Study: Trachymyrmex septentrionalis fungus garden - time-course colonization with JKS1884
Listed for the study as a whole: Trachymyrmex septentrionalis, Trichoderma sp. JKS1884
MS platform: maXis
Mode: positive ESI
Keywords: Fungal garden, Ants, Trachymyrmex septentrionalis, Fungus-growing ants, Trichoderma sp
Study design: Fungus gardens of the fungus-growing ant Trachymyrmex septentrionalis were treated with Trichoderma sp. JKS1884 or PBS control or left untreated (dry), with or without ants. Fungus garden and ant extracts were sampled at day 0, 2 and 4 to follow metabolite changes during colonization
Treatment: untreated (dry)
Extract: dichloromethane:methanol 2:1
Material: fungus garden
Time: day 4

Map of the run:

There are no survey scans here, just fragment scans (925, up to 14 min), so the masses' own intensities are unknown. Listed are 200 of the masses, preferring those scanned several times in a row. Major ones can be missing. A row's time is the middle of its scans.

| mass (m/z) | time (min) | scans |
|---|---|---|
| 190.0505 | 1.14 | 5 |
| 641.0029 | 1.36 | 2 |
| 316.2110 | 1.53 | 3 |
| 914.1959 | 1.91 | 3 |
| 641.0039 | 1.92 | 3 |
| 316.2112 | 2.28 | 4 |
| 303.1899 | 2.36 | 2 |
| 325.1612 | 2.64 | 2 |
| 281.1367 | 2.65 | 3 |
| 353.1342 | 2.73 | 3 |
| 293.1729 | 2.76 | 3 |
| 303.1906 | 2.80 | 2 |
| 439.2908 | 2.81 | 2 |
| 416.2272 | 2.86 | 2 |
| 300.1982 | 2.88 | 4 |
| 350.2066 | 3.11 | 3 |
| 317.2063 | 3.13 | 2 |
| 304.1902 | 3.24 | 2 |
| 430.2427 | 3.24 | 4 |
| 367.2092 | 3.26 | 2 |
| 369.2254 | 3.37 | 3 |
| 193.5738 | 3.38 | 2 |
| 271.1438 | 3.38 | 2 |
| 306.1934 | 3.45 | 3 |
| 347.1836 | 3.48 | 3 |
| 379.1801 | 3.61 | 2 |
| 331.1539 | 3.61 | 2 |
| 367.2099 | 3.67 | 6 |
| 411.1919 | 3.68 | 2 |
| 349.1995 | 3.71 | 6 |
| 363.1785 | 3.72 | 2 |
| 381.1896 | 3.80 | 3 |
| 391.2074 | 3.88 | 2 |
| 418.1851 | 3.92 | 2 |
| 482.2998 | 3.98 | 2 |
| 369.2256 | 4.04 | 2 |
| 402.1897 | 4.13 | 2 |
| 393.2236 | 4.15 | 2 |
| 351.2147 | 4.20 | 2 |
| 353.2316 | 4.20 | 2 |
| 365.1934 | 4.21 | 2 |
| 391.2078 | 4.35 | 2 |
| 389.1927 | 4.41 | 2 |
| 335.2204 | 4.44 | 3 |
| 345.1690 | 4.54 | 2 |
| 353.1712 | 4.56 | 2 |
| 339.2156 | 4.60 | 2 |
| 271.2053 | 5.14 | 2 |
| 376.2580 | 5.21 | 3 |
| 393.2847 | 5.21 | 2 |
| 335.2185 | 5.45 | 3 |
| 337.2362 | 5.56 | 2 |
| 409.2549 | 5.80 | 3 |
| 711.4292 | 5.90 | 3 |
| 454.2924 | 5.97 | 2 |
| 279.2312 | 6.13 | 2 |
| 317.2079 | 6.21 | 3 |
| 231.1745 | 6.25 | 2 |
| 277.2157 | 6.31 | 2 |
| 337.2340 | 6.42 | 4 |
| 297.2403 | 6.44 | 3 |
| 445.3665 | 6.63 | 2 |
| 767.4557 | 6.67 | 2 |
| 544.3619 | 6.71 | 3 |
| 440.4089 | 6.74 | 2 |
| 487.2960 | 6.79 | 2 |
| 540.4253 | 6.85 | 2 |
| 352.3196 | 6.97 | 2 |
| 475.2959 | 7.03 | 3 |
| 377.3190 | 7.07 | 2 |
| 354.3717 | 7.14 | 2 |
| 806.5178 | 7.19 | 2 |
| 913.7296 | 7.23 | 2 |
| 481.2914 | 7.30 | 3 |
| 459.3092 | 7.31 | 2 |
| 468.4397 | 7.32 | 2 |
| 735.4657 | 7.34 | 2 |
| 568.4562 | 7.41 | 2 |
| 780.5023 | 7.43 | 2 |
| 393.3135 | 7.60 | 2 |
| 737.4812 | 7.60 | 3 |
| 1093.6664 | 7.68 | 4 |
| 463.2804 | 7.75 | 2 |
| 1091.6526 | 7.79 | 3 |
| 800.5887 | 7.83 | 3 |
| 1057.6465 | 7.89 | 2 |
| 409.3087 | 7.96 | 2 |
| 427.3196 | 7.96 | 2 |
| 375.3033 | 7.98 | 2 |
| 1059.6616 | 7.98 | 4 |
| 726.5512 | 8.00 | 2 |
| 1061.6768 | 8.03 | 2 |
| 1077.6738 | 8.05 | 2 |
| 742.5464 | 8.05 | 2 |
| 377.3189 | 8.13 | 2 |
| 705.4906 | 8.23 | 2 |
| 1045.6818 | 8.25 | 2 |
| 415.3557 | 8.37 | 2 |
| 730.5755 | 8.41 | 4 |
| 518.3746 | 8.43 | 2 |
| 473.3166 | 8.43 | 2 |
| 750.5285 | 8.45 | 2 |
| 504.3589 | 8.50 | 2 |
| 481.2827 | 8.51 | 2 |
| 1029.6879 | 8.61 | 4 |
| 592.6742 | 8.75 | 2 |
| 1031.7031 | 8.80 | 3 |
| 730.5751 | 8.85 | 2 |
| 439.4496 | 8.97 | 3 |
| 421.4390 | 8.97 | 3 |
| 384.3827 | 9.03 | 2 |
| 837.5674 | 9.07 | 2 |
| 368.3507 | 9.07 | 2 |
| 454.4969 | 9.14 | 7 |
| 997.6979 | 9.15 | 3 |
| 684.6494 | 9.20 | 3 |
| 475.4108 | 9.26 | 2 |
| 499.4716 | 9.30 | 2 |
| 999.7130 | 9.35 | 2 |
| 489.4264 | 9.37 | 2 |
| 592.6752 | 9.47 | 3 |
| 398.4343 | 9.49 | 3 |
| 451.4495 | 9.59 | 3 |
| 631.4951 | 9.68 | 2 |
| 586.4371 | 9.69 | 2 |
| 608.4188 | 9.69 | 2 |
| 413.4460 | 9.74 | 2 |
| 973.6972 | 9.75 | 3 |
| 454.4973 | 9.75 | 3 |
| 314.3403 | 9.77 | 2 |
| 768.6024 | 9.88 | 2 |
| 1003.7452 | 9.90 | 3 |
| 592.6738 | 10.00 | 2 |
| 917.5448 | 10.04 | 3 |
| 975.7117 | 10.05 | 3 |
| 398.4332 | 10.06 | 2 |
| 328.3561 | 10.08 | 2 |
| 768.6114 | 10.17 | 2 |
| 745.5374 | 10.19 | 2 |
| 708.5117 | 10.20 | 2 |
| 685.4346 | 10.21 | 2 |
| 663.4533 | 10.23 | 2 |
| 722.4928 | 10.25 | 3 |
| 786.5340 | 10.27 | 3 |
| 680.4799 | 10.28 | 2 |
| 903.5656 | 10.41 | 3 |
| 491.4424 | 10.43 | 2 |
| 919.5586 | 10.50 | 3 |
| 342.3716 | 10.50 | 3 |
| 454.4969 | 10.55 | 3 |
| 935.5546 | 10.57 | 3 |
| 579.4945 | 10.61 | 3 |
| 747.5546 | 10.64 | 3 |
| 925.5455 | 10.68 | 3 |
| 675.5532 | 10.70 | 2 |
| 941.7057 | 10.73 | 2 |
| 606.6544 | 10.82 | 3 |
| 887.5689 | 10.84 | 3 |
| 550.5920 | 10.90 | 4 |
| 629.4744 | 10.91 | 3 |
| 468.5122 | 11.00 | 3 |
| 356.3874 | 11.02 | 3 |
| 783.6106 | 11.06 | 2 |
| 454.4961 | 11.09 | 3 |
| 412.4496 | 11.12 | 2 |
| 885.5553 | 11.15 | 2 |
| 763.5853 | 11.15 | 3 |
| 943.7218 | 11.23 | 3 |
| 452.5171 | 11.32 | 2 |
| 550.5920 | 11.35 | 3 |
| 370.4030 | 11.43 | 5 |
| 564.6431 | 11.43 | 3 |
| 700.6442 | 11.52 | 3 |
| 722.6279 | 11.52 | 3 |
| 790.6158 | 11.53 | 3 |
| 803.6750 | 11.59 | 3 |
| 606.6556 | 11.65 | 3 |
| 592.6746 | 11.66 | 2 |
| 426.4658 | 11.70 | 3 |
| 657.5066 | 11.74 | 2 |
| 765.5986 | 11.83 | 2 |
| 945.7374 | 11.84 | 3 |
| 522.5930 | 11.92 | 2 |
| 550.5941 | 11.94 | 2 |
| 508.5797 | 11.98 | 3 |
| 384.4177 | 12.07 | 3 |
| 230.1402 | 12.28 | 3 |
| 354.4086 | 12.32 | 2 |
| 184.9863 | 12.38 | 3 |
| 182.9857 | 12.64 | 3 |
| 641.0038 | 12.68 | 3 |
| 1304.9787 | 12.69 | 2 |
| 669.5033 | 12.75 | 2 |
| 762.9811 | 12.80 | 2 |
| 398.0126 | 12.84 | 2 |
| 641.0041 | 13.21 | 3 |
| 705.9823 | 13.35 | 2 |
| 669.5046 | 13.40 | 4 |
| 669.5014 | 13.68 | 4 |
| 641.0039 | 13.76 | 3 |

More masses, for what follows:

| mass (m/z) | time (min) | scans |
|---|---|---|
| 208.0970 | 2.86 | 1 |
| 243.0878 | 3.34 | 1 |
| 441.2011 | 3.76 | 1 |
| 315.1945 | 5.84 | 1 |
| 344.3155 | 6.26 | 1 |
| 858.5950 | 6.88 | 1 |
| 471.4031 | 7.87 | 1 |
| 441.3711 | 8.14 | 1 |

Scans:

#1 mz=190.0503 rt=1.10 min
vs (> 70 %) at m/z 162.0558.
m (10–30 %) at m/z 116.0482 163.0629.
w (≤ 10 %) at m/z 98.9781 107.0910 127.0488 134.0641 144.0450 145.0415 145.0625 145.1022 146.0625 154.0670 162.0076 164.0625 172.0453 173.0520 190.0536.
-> Ion C10H8NO3+, likely [M+H]+ of C10H7NO3; structure open. A better scan would help confirm this.
Annotated peaks:
  144.0450 C9H6NO+ (CH2O2 lost)
  162.0558 C9H8NO2+ (CO lost)
Candidates for C10H7NO3 [M+H]+, with the chance of each:
  Kynurenic acid, O=C(O)c1cc(=O)c2ccccc2[nH]1, p=0.23
  8-hydroxy-2-quinolinecarboxylic acid, O=C(O)c1ccc2cccc(O)c2n1, p=0.06
  something else, p=0.71

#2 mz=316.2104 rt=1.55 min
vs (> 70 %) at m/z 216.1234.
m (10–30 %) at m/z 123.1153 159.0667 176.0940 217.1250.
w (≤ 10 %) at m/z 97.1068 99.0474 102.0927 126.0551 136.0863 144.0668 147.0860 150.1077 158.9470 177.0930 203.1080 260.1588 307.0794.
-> Ion C16H30NO5+, likely [M+H]+ of C16H29NO5; structure open.
Annotated peaks:
  126.0551 C6H8NO2+
  144.0668 C6H10NO3+
  159.0667 C7H11O4+
  203.1080 C13H15O2+
  216.1234 C10H18NO4+
Candidates for C16H29NO5 [M+H]+, with the chance of each:
  COC(=O)CCC(=O)OCCN1C(C)(C)CC(O)CC1(C)C, p=0.48
  C=C(CC(=O)OC)OOCCN1C(C)(C)CC(O)CC1(C)C, p=0.10
  something else, p=0.42

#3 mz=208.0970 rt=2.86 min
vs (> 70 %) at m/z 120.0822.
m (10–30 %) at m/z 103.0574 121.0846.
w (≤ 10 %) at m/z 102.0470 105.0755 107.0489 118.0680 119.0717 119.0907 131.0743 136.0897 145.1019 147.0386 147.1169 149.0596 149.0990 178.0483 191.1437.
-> Likely N-acetylphenylalanine, CC(=O)NC(Cc1ccccc1)C(=O)O (C11H13NO3, [M+H]+).
Annotated peaks:
  107.0489 C7H7O+
  120.0822 C8H10N+ phenylalanine immonium
Candidates for C11H13NO3 [M+H]+, with the chance of each:
  N-acetylphenylalanine, CC(=O)NC(Cc1ccccc1)C(=O)O, p=0.78
  something else, p=0.22

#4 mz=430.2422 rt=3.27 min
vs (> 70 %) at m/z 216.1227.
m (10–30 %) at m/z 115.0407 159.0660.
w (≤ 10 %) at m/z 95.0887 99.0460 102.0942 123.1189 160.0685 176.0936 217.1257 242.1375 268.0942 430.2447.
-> Likely COC(=O)CCC(=O)OCCN1C(C)(C)CC(OC(=O)CCC(=O)OC)CC1(C)C (C21H35NO8, [M+H]+). Likely class: Carboxylic acids and derivatives.
Annotated peaks:
  159.0660 C7H11O4+ from *CCOC(=O)CCC(=O)OC
  216.1227 C10H18NO4+
  430.2447 C21H36NO8+ (precursor)
Candidates for C21H35NO8 [M+H]+, with the chance of each:
  COC(=O)CCC(=O)OCCN1C(C)(C)CC(OC(=O)CCC(=O)OC)CC1(C)C, p=0.78
  something else, p=0.22

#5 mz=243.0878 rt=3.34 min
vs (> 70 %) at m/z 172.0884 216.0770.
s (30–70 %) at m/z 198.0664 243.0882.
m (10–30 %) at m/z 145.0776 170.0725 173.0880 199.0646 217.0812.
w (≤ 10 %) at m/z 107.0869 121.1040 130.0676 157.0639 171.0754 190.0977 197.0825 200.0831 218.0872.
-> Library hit: lumichrome; C12H10N4O2; [M+H]+; Cc1cc2nc3nc(O)nc(O)c3nc2cc1C. Compound class: Organoheterocyclic compounds > Pteridines and derivatives.
Annotated peaks:
  145.0776 C9H9N2+ (C3H2N2O2 lost)
  170.0725 C10H8N3+ (C2H3NO2 lost)
  172.0884 C10H10N3+ (C2HNO2 lost)
  197.0825 C11H9N4+ (CH2O2 lost)
  198.0664 C11H8N3O+ (CH3NO lost)
  200.0831 C11H10N3O+ (HNCO lost)
  216.0770 C11H10N3O2+ (HCN lost)
  243.0882 C12H11N4O2+ (precursor)

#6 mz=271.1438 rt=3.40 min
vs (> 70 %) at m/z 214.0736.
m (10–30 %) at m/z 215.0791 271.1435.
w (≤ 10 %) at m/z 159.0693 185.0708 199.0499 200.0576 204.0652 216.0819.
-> Level 2: Quinolactacin A | C16H18N2O2 | [M+H]+ | CCC(C)C1NC(=O)c2c1n(C)c1ccccc1c2=O No standard was run, so an isomer is possible.
Annotated peaks:
  185.0708 C11H9N2O+ (C5H10O lost)
  214.0736 C12H10N2O2+•
  271.1435 C16H19N2O2+ (precursor)

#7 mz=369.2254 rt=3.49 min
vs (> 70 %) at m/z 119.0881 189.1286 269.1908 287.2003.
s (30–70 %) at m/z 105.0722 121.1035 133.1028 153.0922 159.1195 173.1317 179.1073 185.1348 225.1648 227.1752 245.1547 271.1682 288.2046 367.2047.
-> Ion C20H33O6+, likely [M+H]+ of C20H32O6; structure open.

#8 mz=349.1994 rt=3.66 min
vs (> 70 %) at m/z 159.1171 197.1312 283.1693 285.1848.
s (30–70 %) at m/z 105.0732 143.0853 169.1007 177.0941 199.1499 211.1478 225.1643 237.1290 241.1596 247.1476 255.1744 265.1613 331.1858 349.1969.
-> Ion C20H29O5+, likely [M+H]+ of C20H28O5; structure open.
Annotated peaks:
  143.0853 C11H11+
  159.1171 C12H15+
  199.1499 C15H19+
  225.1643 C17H21+
  237.1290 C17H17O+
  241.1596 C17H21O+
  255.1744 C18H23O+ (C2H6O4 lost)
  265.1613 C19H21O+
  283.1693 C19H23O2+
  285.1848 C19H25O2+ (CH2O2 + H2O lost)

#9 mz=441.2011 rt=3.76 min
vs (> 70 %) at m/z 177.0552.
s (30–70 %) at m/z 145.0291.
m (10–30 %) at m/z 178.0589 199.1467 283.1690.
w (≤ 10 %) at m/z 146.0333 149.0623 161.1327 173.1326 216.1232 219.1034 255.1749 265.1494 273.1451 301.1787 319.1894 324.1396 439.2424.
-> Likely Diferuloyl putrescine, COc1cc(C=CC(=O)NCCCCNC(=O)C=Cc2ccc(O)c(OC)c2)ccc1O (C24H28N2O6, [M+H]+).
Annotated peaks:
  145.0291 C9H5O2+
  161.1327 C12H17+
  173.1326 C13H17+
  177.0552 C10H9O3+ feruloyl acylium
  216.1232 C10H18NO4+
  219.1034 C13H15O3+
  255.1749 C18H23O+
  273.1451 C12H21N2O5+
  283.1690 C19H23O2+
  324.1396 C23H18NO+
Candidates for C24H28N2O6 [M+H]+, with the chance of each:
  Diferuloyl putrescine, COc1cc(C=CC(=O)NCCCCNC(=O)C=Cc2ccc(O)c(OC)c2)ccc1O, p=0.75
  COc1cc(C=CC(=O)N(CCCCN)C(=O)C=Cc2ccc(O)c(OC)c2)ccc1O, p=0.04
  something else, p=0.21

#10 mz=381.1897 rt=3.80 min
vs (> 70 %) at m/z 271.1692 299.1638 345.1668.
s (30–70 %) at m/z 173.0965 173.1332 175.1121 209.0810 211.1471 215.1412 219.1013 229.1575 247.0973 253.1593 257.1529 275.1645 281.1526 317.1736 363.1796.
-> Ion C20H29O7+, likely [M+H]+ of C20H28O7; structure open.
Annotated peaks:
  173.0965 C12H13O+
  173.1332 C13H17+
  175.1121 C12H15O+
  209.0810 C11H13O4+
  219.1013 C13H15O3+
  247.0973 C14H15O4+
  253.1593 C18H21O+
  271.1692 C18H23O2+
  275.1645 C17H23O3+
  299.1638 C19H23O3+

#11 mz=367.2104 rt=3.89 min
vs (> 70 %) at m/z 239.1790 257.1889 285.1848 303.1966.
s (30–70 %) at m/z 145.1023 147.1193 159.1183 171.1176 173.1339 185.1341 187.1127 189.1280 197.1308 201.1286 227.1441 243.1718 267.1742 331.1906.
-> Ion C20H31O6+, likely [M+H]+ of C20H30O6; structure open.
Annotated peaks:
  145.1023 C11H13+
  159.1183 C12H15+
  171.1176 C13H15+
  173.1339 C13H17+
  185.1341 C14H17+
  187.1127 C13H15O+
  189.1280 C13H17O+
  201.1286 C14H17O+
  239.1790 C18H23+
  267.1742 C19H23O+
  285.1848 C19H25O2+
  303.1966 C19H27O3+ (CH2O2 + H2O lost)
  331.1906 C20H27O4+ (2 H2O lost)

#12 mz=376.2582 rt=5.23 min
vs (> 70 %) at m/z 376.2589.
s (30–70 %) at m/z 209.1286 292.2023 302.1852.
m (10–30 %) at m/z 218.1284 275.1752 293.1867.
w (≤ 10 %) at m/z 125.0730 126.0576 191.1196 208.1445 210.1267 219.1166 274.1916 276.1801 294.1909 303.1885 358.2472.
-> Likely CC(C)(C)C(=O)Nc1cc(NC(=O)C(C)(C)C)cc(NC(=O)C(C)(C)C)c1 (C21H33N3O3, [M+H]+).
Annotated peaks:
  191.1196 C11H15N2O+
  208.1445 C11H18N3O+
  209.1286 C11H17N2O2+
  274.1916 C16H24N3O+
  275.1752 C16H23N2O2+ from *c1cc(NC(=O)C(C)(C)C)cc(NC(=O)C(C)(C)C)c1
  292.2023 C16H26N3O2+ from *Nc1cc(NC(=O)C(C)(C)C)cc(NC(=O)C(C)(C)C)c1
  293.1867 C16H25N2O3+ (C5H9N lost)
  376.2589 C21H34N3O3+ (precursor)
Candidates for C21H33N3O3 [M+H]+, with the chance of each:
  CC(C)(C)C(=O)Nc1cc(NC(=O)C(C)(C)C)cc(NC(=O)C(C)(C)C)c1, p=0.71
  something else, p=0.29

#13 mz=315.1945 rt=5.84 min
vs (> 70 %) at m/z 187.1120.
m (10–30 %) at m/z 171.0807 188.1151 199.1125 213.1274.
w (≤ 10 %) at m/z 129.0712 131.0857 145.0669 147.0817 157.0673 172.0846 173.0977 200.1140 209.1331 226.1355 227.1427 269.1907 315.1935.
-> Level 2: 1,4a-dimethyl-9-oxo-7-propan-2-yl-3,4,10,10a-tetrahydro-2H-phenanthrene-1-carboxylic acid | C20H26O3 | [M+H]+ | CC(C)c1ccc2c(c1)C(=O)CC1C(C)(C(=O)O)CCCC21C Isomers are not excluded. Compound class: Lipids and lipid-like molecules / Prenol lipids.
Annotated peaks:
  129.0712 C10H9+
  131.0857 C10H11+
  147.0817 C10H11O+
  171.0807 C12H11O+
  173.0977 C12H13O+
  187.1120 C13H15O+
  199.1125 C14H15O+
  209.1331 C16H17+
  213.1274 C15H17O+
  227.1427 C16H19O+ (C4H8O2 lost)
  269.1907 C19H25O+ (CH2O2 lost)
  315.1935 C20H27O3+ (precursor)

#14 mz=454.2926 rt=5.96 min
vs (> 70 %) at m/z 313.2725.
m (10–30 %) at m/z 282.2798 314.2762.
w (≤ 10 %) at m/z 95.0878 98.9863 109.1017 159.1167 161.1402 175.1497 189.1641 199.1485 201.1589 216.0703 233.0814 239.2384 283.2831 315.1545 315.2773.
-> [M+H]+ of LPE 16:0, C21H44NO7P (rule-based lipid annotation).
Annotated peaks:
  109.1017 C8H13+
  239.2384 C16H31O+
  282.2798 C18H36NO+

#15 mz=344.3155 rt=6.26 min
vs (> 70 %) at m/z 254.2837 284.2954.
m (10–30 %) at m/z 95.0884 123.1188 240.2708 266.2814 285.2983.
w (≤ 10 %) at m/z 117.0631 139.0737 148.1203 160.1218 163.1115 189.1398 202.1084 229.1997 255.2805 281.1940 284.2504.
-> A weak lead: Cer 20:0;O2, C20H41NO3, [M+H]+.

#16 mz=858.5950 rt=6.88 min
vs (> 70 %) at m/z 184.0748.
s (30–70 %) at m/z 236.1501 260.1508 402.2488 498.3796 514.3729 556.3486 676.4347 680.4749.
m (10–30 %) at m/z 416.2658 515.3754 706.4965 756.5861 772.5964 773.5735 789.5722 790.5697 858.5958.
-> [M+H]+ of PC 42:8, C50H84NO8P (rule-based lipid annotation).
Annotated peaks:
  184.0748 C5H15NO4P+
  236.1501 C10H22NO5+
  260.1508 C12H22NO5+
  676.4347 C38H63NO7P+
  772.5964 C50H78NO5+
  858.5958 C50H85NO8P+ (precursor)

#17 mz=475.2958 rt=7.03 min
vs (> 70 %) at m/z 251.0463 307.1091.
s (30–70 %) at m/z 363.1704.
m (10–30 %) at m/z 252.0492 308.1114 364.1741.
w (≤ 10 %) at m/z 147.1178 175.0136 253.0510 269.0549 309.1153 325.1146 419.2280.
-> Ion C28H44O4P+, likely [M+H]+ of C28H43O4P; structure open.

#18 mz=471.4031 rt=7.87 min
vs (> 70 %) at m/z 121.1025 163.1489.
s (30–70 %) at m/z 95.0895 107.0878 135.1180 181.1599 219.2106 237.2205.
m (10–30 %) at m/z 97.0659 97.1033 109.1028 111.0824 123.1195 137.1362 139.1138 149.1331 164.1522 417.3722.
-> [M+H]+ of C28H54O5; a weak lead is 14-(14-hydroxytetradecanoyloxy)tetradecanoic acid, O=C(O)CCCCCCCCCCCCCOC(=O)CCCCCCCCCCCCCO or something close to it.
Annotated peaks:
  97.0659 C6H9O+
  109.1028 C8H13+
  121.1025 C9H13+
  135.1180 C10H15+
  149.1331 C11H17+
  163.1489 C12H19+
  181.1599 C12H21O+
  219.2106 C16H27+
  417.3722 C28H49O2+ (3 H2O lost)

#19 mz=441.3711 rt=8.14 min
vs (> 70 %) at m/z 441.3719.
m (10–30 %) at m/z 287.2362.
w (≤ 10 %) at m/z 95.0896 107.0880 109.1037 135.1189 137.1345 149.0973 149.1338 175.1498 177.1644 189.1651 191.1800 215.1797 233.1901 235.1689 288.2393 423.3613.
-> Likely 11-oxo-alpha-amyrin, CC1CCC2(C)CCC3(C)C(=CC(=O)C4C5(C)CCC(O)C(C)(C)C5CCC43C)C2C1C (C30H48O2, [M+H]+). Likely class: Prenol lipids.
Annotated peaks:
  149.0973 C10H13O+
  149.1338 C11H17+
  175.1498 C13H19+
  177.1644 C13H21+
  189.1651 C14H21+
  191.1800 C14H23+
  215.1797 C16H23+
  233.1901 C16H25O+
  235.1689 C15H23O2+
  441.3719 C30H49O2+ (precursor)
Candidates for C30H48O2 [M+H]+, with the chance of each:
  11-oxo-alpha-amyrin, CC1CCC2(C)CCC3(C)C(=CC(=O)C4C5(C)CCC(O)C(C)(C)C5CCC43C)C2C1C, p=0.73
  11-oxo-beta-amyrin, CC1(C)CCC2(C)CCC3(C)C(=CC(=O)C4C5(C)CCC(O)C(C)(C)C5CCC43C)C2C1, p=0.16
  something else, p=0.11

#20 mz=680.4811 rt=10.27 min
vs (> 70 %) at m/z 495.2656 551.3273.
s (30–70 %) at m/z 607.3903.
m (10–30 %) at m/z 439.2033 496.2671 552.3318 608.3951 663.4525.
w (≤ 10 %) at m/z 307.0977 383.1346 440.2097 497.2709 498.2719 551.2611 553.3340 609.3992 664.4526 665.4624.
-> Likely Tris(2,4-di-tert-butylphenyl)phosphate, CC(C)(C)c1ccc(OP(=O)(Oc2ccc(C(C)(C)C)cc2C(C)(C)C)Oc2ccc(C(C)(C)C)cc2C(C)(C)C)c(C(C)(C)C)c1 (C42H63O4P, [M+NH4]+).

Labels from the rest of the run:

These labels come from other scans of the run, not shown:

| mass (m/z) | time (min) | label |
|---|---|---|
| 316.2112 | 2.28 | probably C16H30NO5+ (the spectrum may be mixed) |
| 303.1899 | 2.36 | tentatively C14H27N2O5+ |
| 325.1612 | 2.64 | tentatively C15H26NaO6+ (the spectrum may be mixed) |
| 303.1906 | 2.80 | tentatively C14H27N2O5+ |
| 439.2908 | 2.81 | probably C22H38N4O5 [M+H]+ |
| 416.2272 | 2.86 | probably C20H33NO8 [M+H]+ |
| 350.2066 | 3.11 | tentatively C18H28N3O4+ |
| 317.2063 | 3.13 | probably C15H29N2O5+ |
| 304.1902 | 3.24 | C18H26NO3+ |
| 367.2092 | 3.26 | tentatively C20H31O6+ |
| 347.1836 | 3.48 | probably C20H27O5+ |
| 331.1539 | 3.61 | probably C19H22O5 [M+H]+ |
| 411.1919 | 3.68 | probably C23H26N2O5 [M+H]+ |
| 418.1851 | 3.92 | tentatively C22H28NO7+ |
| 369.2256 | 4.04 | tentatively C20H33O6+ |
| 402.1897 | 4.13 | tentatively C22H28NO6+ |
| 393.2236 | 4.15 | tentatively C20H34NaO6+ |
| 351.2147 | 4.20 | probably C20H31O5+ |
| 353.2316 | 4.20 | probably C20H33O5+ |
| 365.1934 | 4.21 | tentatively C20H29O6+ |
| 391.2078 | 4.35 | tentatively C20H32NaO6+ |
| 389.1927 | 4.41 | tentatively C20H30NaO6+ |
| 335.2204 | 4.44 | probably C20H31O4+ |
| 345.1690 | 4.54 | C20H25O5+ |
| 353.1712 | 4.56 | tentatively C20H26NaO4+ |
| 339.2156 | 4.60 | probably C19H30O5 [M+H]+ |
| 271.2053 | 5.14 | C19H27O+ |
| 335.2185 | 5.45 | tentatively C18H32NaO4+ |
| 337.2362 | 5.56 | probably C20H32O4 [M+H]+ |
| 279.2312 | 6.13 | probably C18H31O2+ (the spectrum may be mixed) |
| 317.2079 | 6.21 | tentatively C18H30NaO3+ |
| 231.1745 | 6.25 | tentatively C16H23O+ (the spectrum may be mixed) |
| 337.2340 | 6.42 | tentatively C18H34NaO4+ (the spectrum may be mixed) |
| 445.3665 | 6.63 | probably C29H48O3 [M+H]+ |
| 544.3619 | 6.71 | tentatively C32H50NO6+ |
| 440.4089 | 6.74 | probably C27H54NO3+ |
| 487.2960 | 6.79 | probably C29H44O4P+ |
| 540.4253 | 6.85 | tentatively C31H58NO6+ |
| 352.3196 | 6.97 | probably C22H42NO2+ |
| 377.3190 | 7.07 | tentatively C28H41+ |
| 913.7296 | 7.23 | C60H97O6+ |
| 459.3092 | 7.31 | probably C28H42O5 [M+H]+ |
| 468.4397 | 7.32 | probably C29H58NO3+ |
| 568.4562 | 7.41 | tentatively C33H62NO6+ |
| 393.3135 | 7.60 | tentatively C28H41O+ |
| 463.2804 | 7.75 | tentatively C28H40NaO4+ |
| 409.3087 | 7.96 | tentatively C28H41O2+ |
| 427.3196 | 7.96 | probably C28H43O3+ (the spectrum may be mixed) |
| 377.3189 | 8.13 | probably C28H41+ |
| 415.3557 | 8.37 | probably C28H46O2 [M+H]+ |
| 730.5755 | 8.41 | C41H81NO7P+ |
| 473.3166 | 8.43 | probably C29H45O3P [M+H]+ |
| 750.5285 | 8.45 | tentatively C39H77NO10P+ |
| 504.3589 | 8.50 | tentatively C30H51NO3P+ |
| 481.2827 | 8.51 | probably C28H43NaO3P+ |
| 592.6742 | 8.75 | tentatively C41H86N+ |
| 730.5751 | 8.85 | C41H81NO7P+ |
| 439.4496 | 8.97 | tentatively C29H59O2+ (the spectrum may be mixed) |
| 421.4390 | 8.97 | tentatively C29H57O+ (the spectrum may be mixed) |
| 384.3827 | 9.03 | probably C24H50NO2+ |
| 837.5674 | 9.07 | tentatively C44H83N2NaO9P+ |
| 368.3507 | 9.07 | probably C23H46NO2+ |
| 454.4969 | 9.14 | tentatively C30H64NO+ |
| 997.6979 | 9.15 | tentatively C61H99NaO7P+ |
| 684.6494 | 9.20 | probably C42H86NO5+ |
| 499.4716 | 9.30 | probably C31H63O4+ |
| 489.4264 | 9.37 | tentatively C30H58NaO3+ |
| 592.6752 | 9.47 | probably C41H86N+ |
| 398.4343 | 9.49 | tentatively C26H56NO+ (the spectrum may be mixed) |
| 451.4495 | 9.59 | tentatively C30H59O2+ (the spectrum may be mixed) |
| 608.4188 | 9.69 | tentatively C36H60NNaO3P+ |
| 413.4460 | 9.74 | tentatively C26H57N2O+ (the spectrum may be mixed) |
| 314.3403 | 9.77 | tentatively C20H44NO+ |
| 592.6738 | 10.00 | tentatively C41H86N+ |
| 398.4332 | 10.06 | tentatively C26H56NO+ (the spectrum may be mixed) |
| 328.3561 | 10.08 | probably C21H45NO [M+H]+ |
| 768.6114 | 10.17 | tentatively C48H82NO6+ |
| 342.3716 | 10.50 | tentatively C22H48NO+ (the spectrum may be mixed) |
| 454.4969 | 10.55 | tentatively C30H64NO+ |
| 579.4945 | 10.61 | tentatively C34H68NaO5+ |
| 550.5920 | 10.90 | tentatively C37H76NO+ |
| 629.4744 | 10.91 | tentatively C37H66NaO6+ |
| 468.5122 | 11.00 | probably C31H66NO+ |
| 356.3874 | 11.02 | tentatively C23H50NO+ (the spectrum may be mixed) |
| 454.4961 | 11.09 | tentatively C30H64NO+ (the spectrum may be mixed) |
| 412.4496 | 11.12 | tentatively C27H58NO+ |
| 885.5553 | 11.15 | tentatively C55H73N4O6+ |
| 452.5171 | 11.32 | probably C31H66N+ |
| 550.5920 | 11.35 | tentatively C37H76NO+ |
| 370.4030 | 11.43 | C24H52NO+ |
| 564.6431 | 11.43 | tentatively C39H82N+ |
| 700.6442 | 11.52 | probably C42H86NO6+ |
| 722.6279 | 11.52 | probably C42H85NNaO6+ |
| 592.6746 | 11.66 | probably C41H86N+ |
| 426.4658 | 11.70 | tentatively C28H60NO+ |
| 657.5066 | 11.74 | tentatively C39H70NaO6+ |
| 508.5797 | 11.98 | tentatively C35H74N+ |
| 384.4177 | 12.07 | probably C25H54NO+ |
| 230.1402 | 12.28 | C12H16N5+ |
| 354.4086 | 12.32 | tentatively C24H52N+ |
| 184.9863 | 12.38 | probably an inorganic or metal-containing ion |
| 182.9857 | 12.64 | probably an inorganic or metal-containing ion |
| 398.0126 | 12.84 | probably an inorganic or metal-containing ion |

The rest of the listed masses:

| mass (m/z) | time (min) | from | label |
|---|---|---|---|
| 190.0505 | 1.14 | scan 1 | probably C10H7NO3 [M+H]+ |
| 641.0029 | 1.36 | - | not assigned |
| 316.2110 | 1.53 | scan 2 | probably C16H29NO5 [M+H]+ |
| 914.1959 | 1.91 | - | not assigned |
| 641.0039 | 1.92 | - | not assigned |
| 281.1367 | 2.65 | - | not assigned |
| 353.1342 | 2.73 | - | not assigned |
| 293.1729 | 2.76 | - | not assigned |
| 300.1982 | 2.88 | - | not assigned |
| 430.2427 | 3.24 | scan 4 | likely COC(=O)CCC(=O)OCCN1C(C)(C)CC(OC(=O)CCC(=O)OC)CC1(C)C, C21H35NO8 [M+H]+, usually a lab contaminant |
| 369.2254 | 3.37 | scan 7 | probably C20H32O6 [M+H]+ |
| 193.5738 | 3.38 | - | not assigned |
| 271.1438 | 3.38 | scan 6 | putatively Quinolactacin A, C16H18N2O2 [M+H]+ |
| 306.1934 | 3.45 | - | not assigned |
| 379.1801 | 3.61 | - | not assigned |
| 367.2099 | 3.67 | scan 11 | probably C20H30O6 [M+H]+ |
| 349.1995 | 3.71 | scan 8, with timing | probably [M+H-H2O]+ of the molecule that gives 367.2099 (C20H30O6) |
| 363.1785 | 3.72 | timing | probably [M+H-H2O]+ of the molecule that gives 381.1896 (C20H28O7) |
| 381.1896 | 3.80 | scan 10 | probably C20H28O7 [M+H]+ |
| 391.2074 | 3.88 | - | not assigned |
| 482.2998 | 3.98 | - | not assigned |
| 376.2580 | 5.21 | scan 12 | likely CC(C)(C)C(=O)Nc1cc(NC(=O)C(C)(C)C)cc(NC(=O)C(C)(C)C)c1, C21H33N3O3 [M+H]+, usually a lab contaminant |
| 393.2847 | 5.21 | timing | probably [M+NH4]+ of the molecule that gives 376.2580 (C21H33N3O3), usually a lab contaminant |
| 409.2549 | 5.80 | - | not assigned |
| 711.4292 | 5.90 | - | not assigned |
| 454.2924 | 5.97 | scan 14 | LPE 16:0, C21H44NO7P [M+H]+ |
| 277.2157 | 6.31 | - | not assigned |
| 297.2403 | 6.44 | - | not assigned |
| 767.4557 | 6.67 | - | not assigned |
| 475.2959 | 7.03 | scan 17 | probably C28H43O4P [M+H]+ |
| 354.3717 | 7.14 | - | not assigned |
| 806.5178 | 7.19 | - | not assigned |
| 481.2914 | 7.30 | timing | probably [M+Na]+ of the molecule that gives 459.3092 (C28H42O5) |
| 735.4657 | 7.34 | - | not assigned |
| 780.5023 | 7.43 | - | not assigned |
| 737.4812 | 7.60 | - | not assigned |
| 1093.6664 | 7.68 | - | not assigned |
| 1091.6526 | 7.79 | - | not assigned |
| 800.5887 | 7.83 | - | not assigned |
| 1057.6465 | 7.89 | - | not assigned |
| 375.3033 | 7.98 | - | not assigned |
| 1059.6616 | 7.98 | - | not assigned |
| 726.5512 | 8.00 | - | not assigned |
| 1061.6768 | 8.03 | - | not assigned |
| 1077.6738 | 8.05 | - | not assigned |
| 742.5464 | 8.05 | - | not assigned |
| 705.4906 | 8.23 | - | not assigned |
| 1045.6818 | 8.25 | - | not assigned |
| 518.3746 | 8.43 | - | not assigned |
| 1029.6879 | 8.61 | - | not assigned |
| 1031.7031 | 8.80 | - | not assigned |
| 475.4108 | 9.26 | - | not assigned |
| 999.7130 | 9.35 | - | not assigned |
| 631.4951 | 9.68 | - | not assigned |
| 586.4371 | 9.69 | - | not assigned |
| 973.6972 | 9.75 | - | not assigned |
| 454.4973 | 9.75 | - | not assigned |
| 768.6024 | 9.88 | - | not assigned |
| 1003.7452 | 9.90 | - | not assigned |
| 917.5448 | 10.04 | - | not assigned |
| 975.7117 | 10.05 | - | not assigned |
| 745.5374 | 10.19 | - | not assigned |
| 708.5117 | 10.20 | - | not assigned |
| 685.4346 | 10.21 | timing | probably [M+Na]+ of the molecule that gives 680.4799 (likely Tris(2,4-di-tert-butylphenyl)phosphate), usually a lab contaminant |
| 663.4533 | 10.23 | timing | probably [M+H]+ of the molecule that gives 680.4799 (likely Tris(2,4-di-tert-butylphenyl)phosphate), usually a lab contaminant |
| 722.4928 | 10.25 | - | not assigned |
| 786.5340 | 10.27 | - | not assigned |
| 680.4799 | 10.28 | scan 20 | likely Tris(2,4-di-tert-butylphenyl)phosphate, C42H63O4P [M+NH4]+, usually a lab contaminant |
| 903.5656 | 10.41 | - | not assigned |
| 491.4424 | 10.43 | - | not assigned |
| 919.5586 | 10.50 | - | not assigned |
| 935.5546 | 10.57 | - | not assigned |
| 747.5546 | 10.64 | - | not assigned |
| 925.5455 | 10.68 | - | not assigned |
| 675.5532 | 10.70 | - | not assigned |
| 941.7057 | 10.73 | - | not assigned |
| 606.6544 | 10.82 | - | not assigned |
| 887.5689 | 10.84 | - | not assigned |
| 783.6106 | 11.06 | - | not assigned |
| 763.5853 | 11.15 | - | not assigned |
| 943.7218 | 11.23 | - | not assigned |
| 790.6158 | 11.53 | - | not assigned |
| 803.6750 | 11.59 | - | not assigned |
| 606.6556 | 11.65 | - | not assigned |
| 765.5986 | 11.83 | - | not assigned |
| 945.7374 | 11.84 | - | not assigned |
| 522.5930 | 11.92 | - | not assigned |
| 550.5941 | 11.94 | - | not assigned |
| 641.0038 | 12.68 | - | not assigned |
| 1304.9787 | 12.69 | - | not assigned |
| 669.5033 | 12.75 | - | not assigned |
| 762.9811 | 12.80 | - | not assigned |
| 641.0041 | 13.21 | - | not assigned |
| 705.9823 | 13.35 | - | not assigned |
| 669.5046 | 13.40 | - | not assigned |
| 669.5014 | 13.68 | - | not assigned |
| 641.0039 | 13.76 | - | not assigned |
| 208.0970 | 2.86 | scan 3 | likely N-acetylphenylalanine, C11H13NO3 [M+H]+ |
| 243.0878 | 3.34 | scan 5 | putatively lumichrome, C12H10N4O2 [M+H]+ |
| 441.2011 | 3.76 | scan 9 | likely Diferuloyl putrescine, C24H28N2O6 [M+H]+ |
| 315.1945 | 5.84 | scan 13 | putatively 1,4a-dimethyl-9-oxo-7-propan-2-yl-3,4,10,10a-tetrahydro-2H-phenanthrene-1-carboxylic acid, C20H26O3 [M+H]+ |
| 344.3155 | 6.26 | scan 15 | tentatively Cer 20:0;O2, C20H41NO3 [M+H]+ |
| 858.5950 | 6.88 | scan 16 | PC 42:8, C50H84NO8P [M+H]+ |
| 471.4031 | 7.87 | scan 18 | tentatively 14-(14-hydroxytetradecanoyloxy)tetradecanoic acid or an isomer, C28H54O5 [M+H]+ |
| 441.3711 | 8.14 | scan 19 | likely 11-oxo-alpha-amyrin, C30H48O2 [M+H]+ |

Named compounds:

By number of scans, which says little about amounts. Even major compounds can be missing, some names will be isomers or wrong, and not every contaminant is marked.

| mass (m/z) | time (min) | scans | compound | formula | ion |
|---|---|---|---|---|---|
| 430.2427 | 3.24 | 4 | likely COC(=O)CCC(=O)OCCN1C(C)(C)CC(OC(=O)CCC(=O)OC)CC1(C)C, usually a lab contaminant | C21H35NO8 | [M+H]+ |
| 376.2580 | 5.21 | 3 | likely CC(C)(C)C(=O)Nc1cc(NC(=O)C(C)(C)C)cc(NC(=O)C(C)(C)C)c1, usually a lab contaminant | C21H33N3O3 | [M+H]+ |
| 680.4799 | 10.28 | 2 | likely Tris(2,4-di-tert-butylphenyl)phosphate, usually a lab contaminant | C42H63O4P | [M+NH4]+ |
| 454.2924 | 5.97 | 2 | LPE 16:0 | C21H44NO7P | [M+H]+ |
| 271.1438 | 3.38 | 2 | putatively Quinolactacin A | C16H18N2O2 | [M+H]+ |
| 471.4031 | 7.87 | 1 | tentatively 14-(14-hydroxytetradecanoyloxy)tetradecanoic acid or an isomer | C28H54O5 | [M+H]+ |
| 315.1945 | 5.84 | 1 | putatively 1,4a-dimethyl-9-oxo-7-propan-2-yl-3,4,10,10a-tetrahydro-2H-phenanthrene-1-carboxylic acid | C20H26O3 | [M+H]+ |
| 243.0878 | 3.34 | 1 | putatively lumichrome | C12H10N4O2 | [M+H]+ |
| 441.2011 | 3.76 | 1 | likely Diferuloyl putrescine | C24H28N2O6 | [M+H]+ |
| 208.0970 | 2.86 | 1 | likely N-acetylphenylalanine | C11H13NO3 | [M+H]+ |
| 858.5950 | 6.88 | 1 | PC 42:8 | C50H84NO8P | [M+H]+ |
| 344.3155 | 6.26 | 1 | tentatively Cer 20:0;O2 | C20H41NO3 | [M+H]+ |
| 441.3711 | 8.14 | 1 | likely 11-oxo-alpha-amyrin | C30H48O2 | [M+H]+ |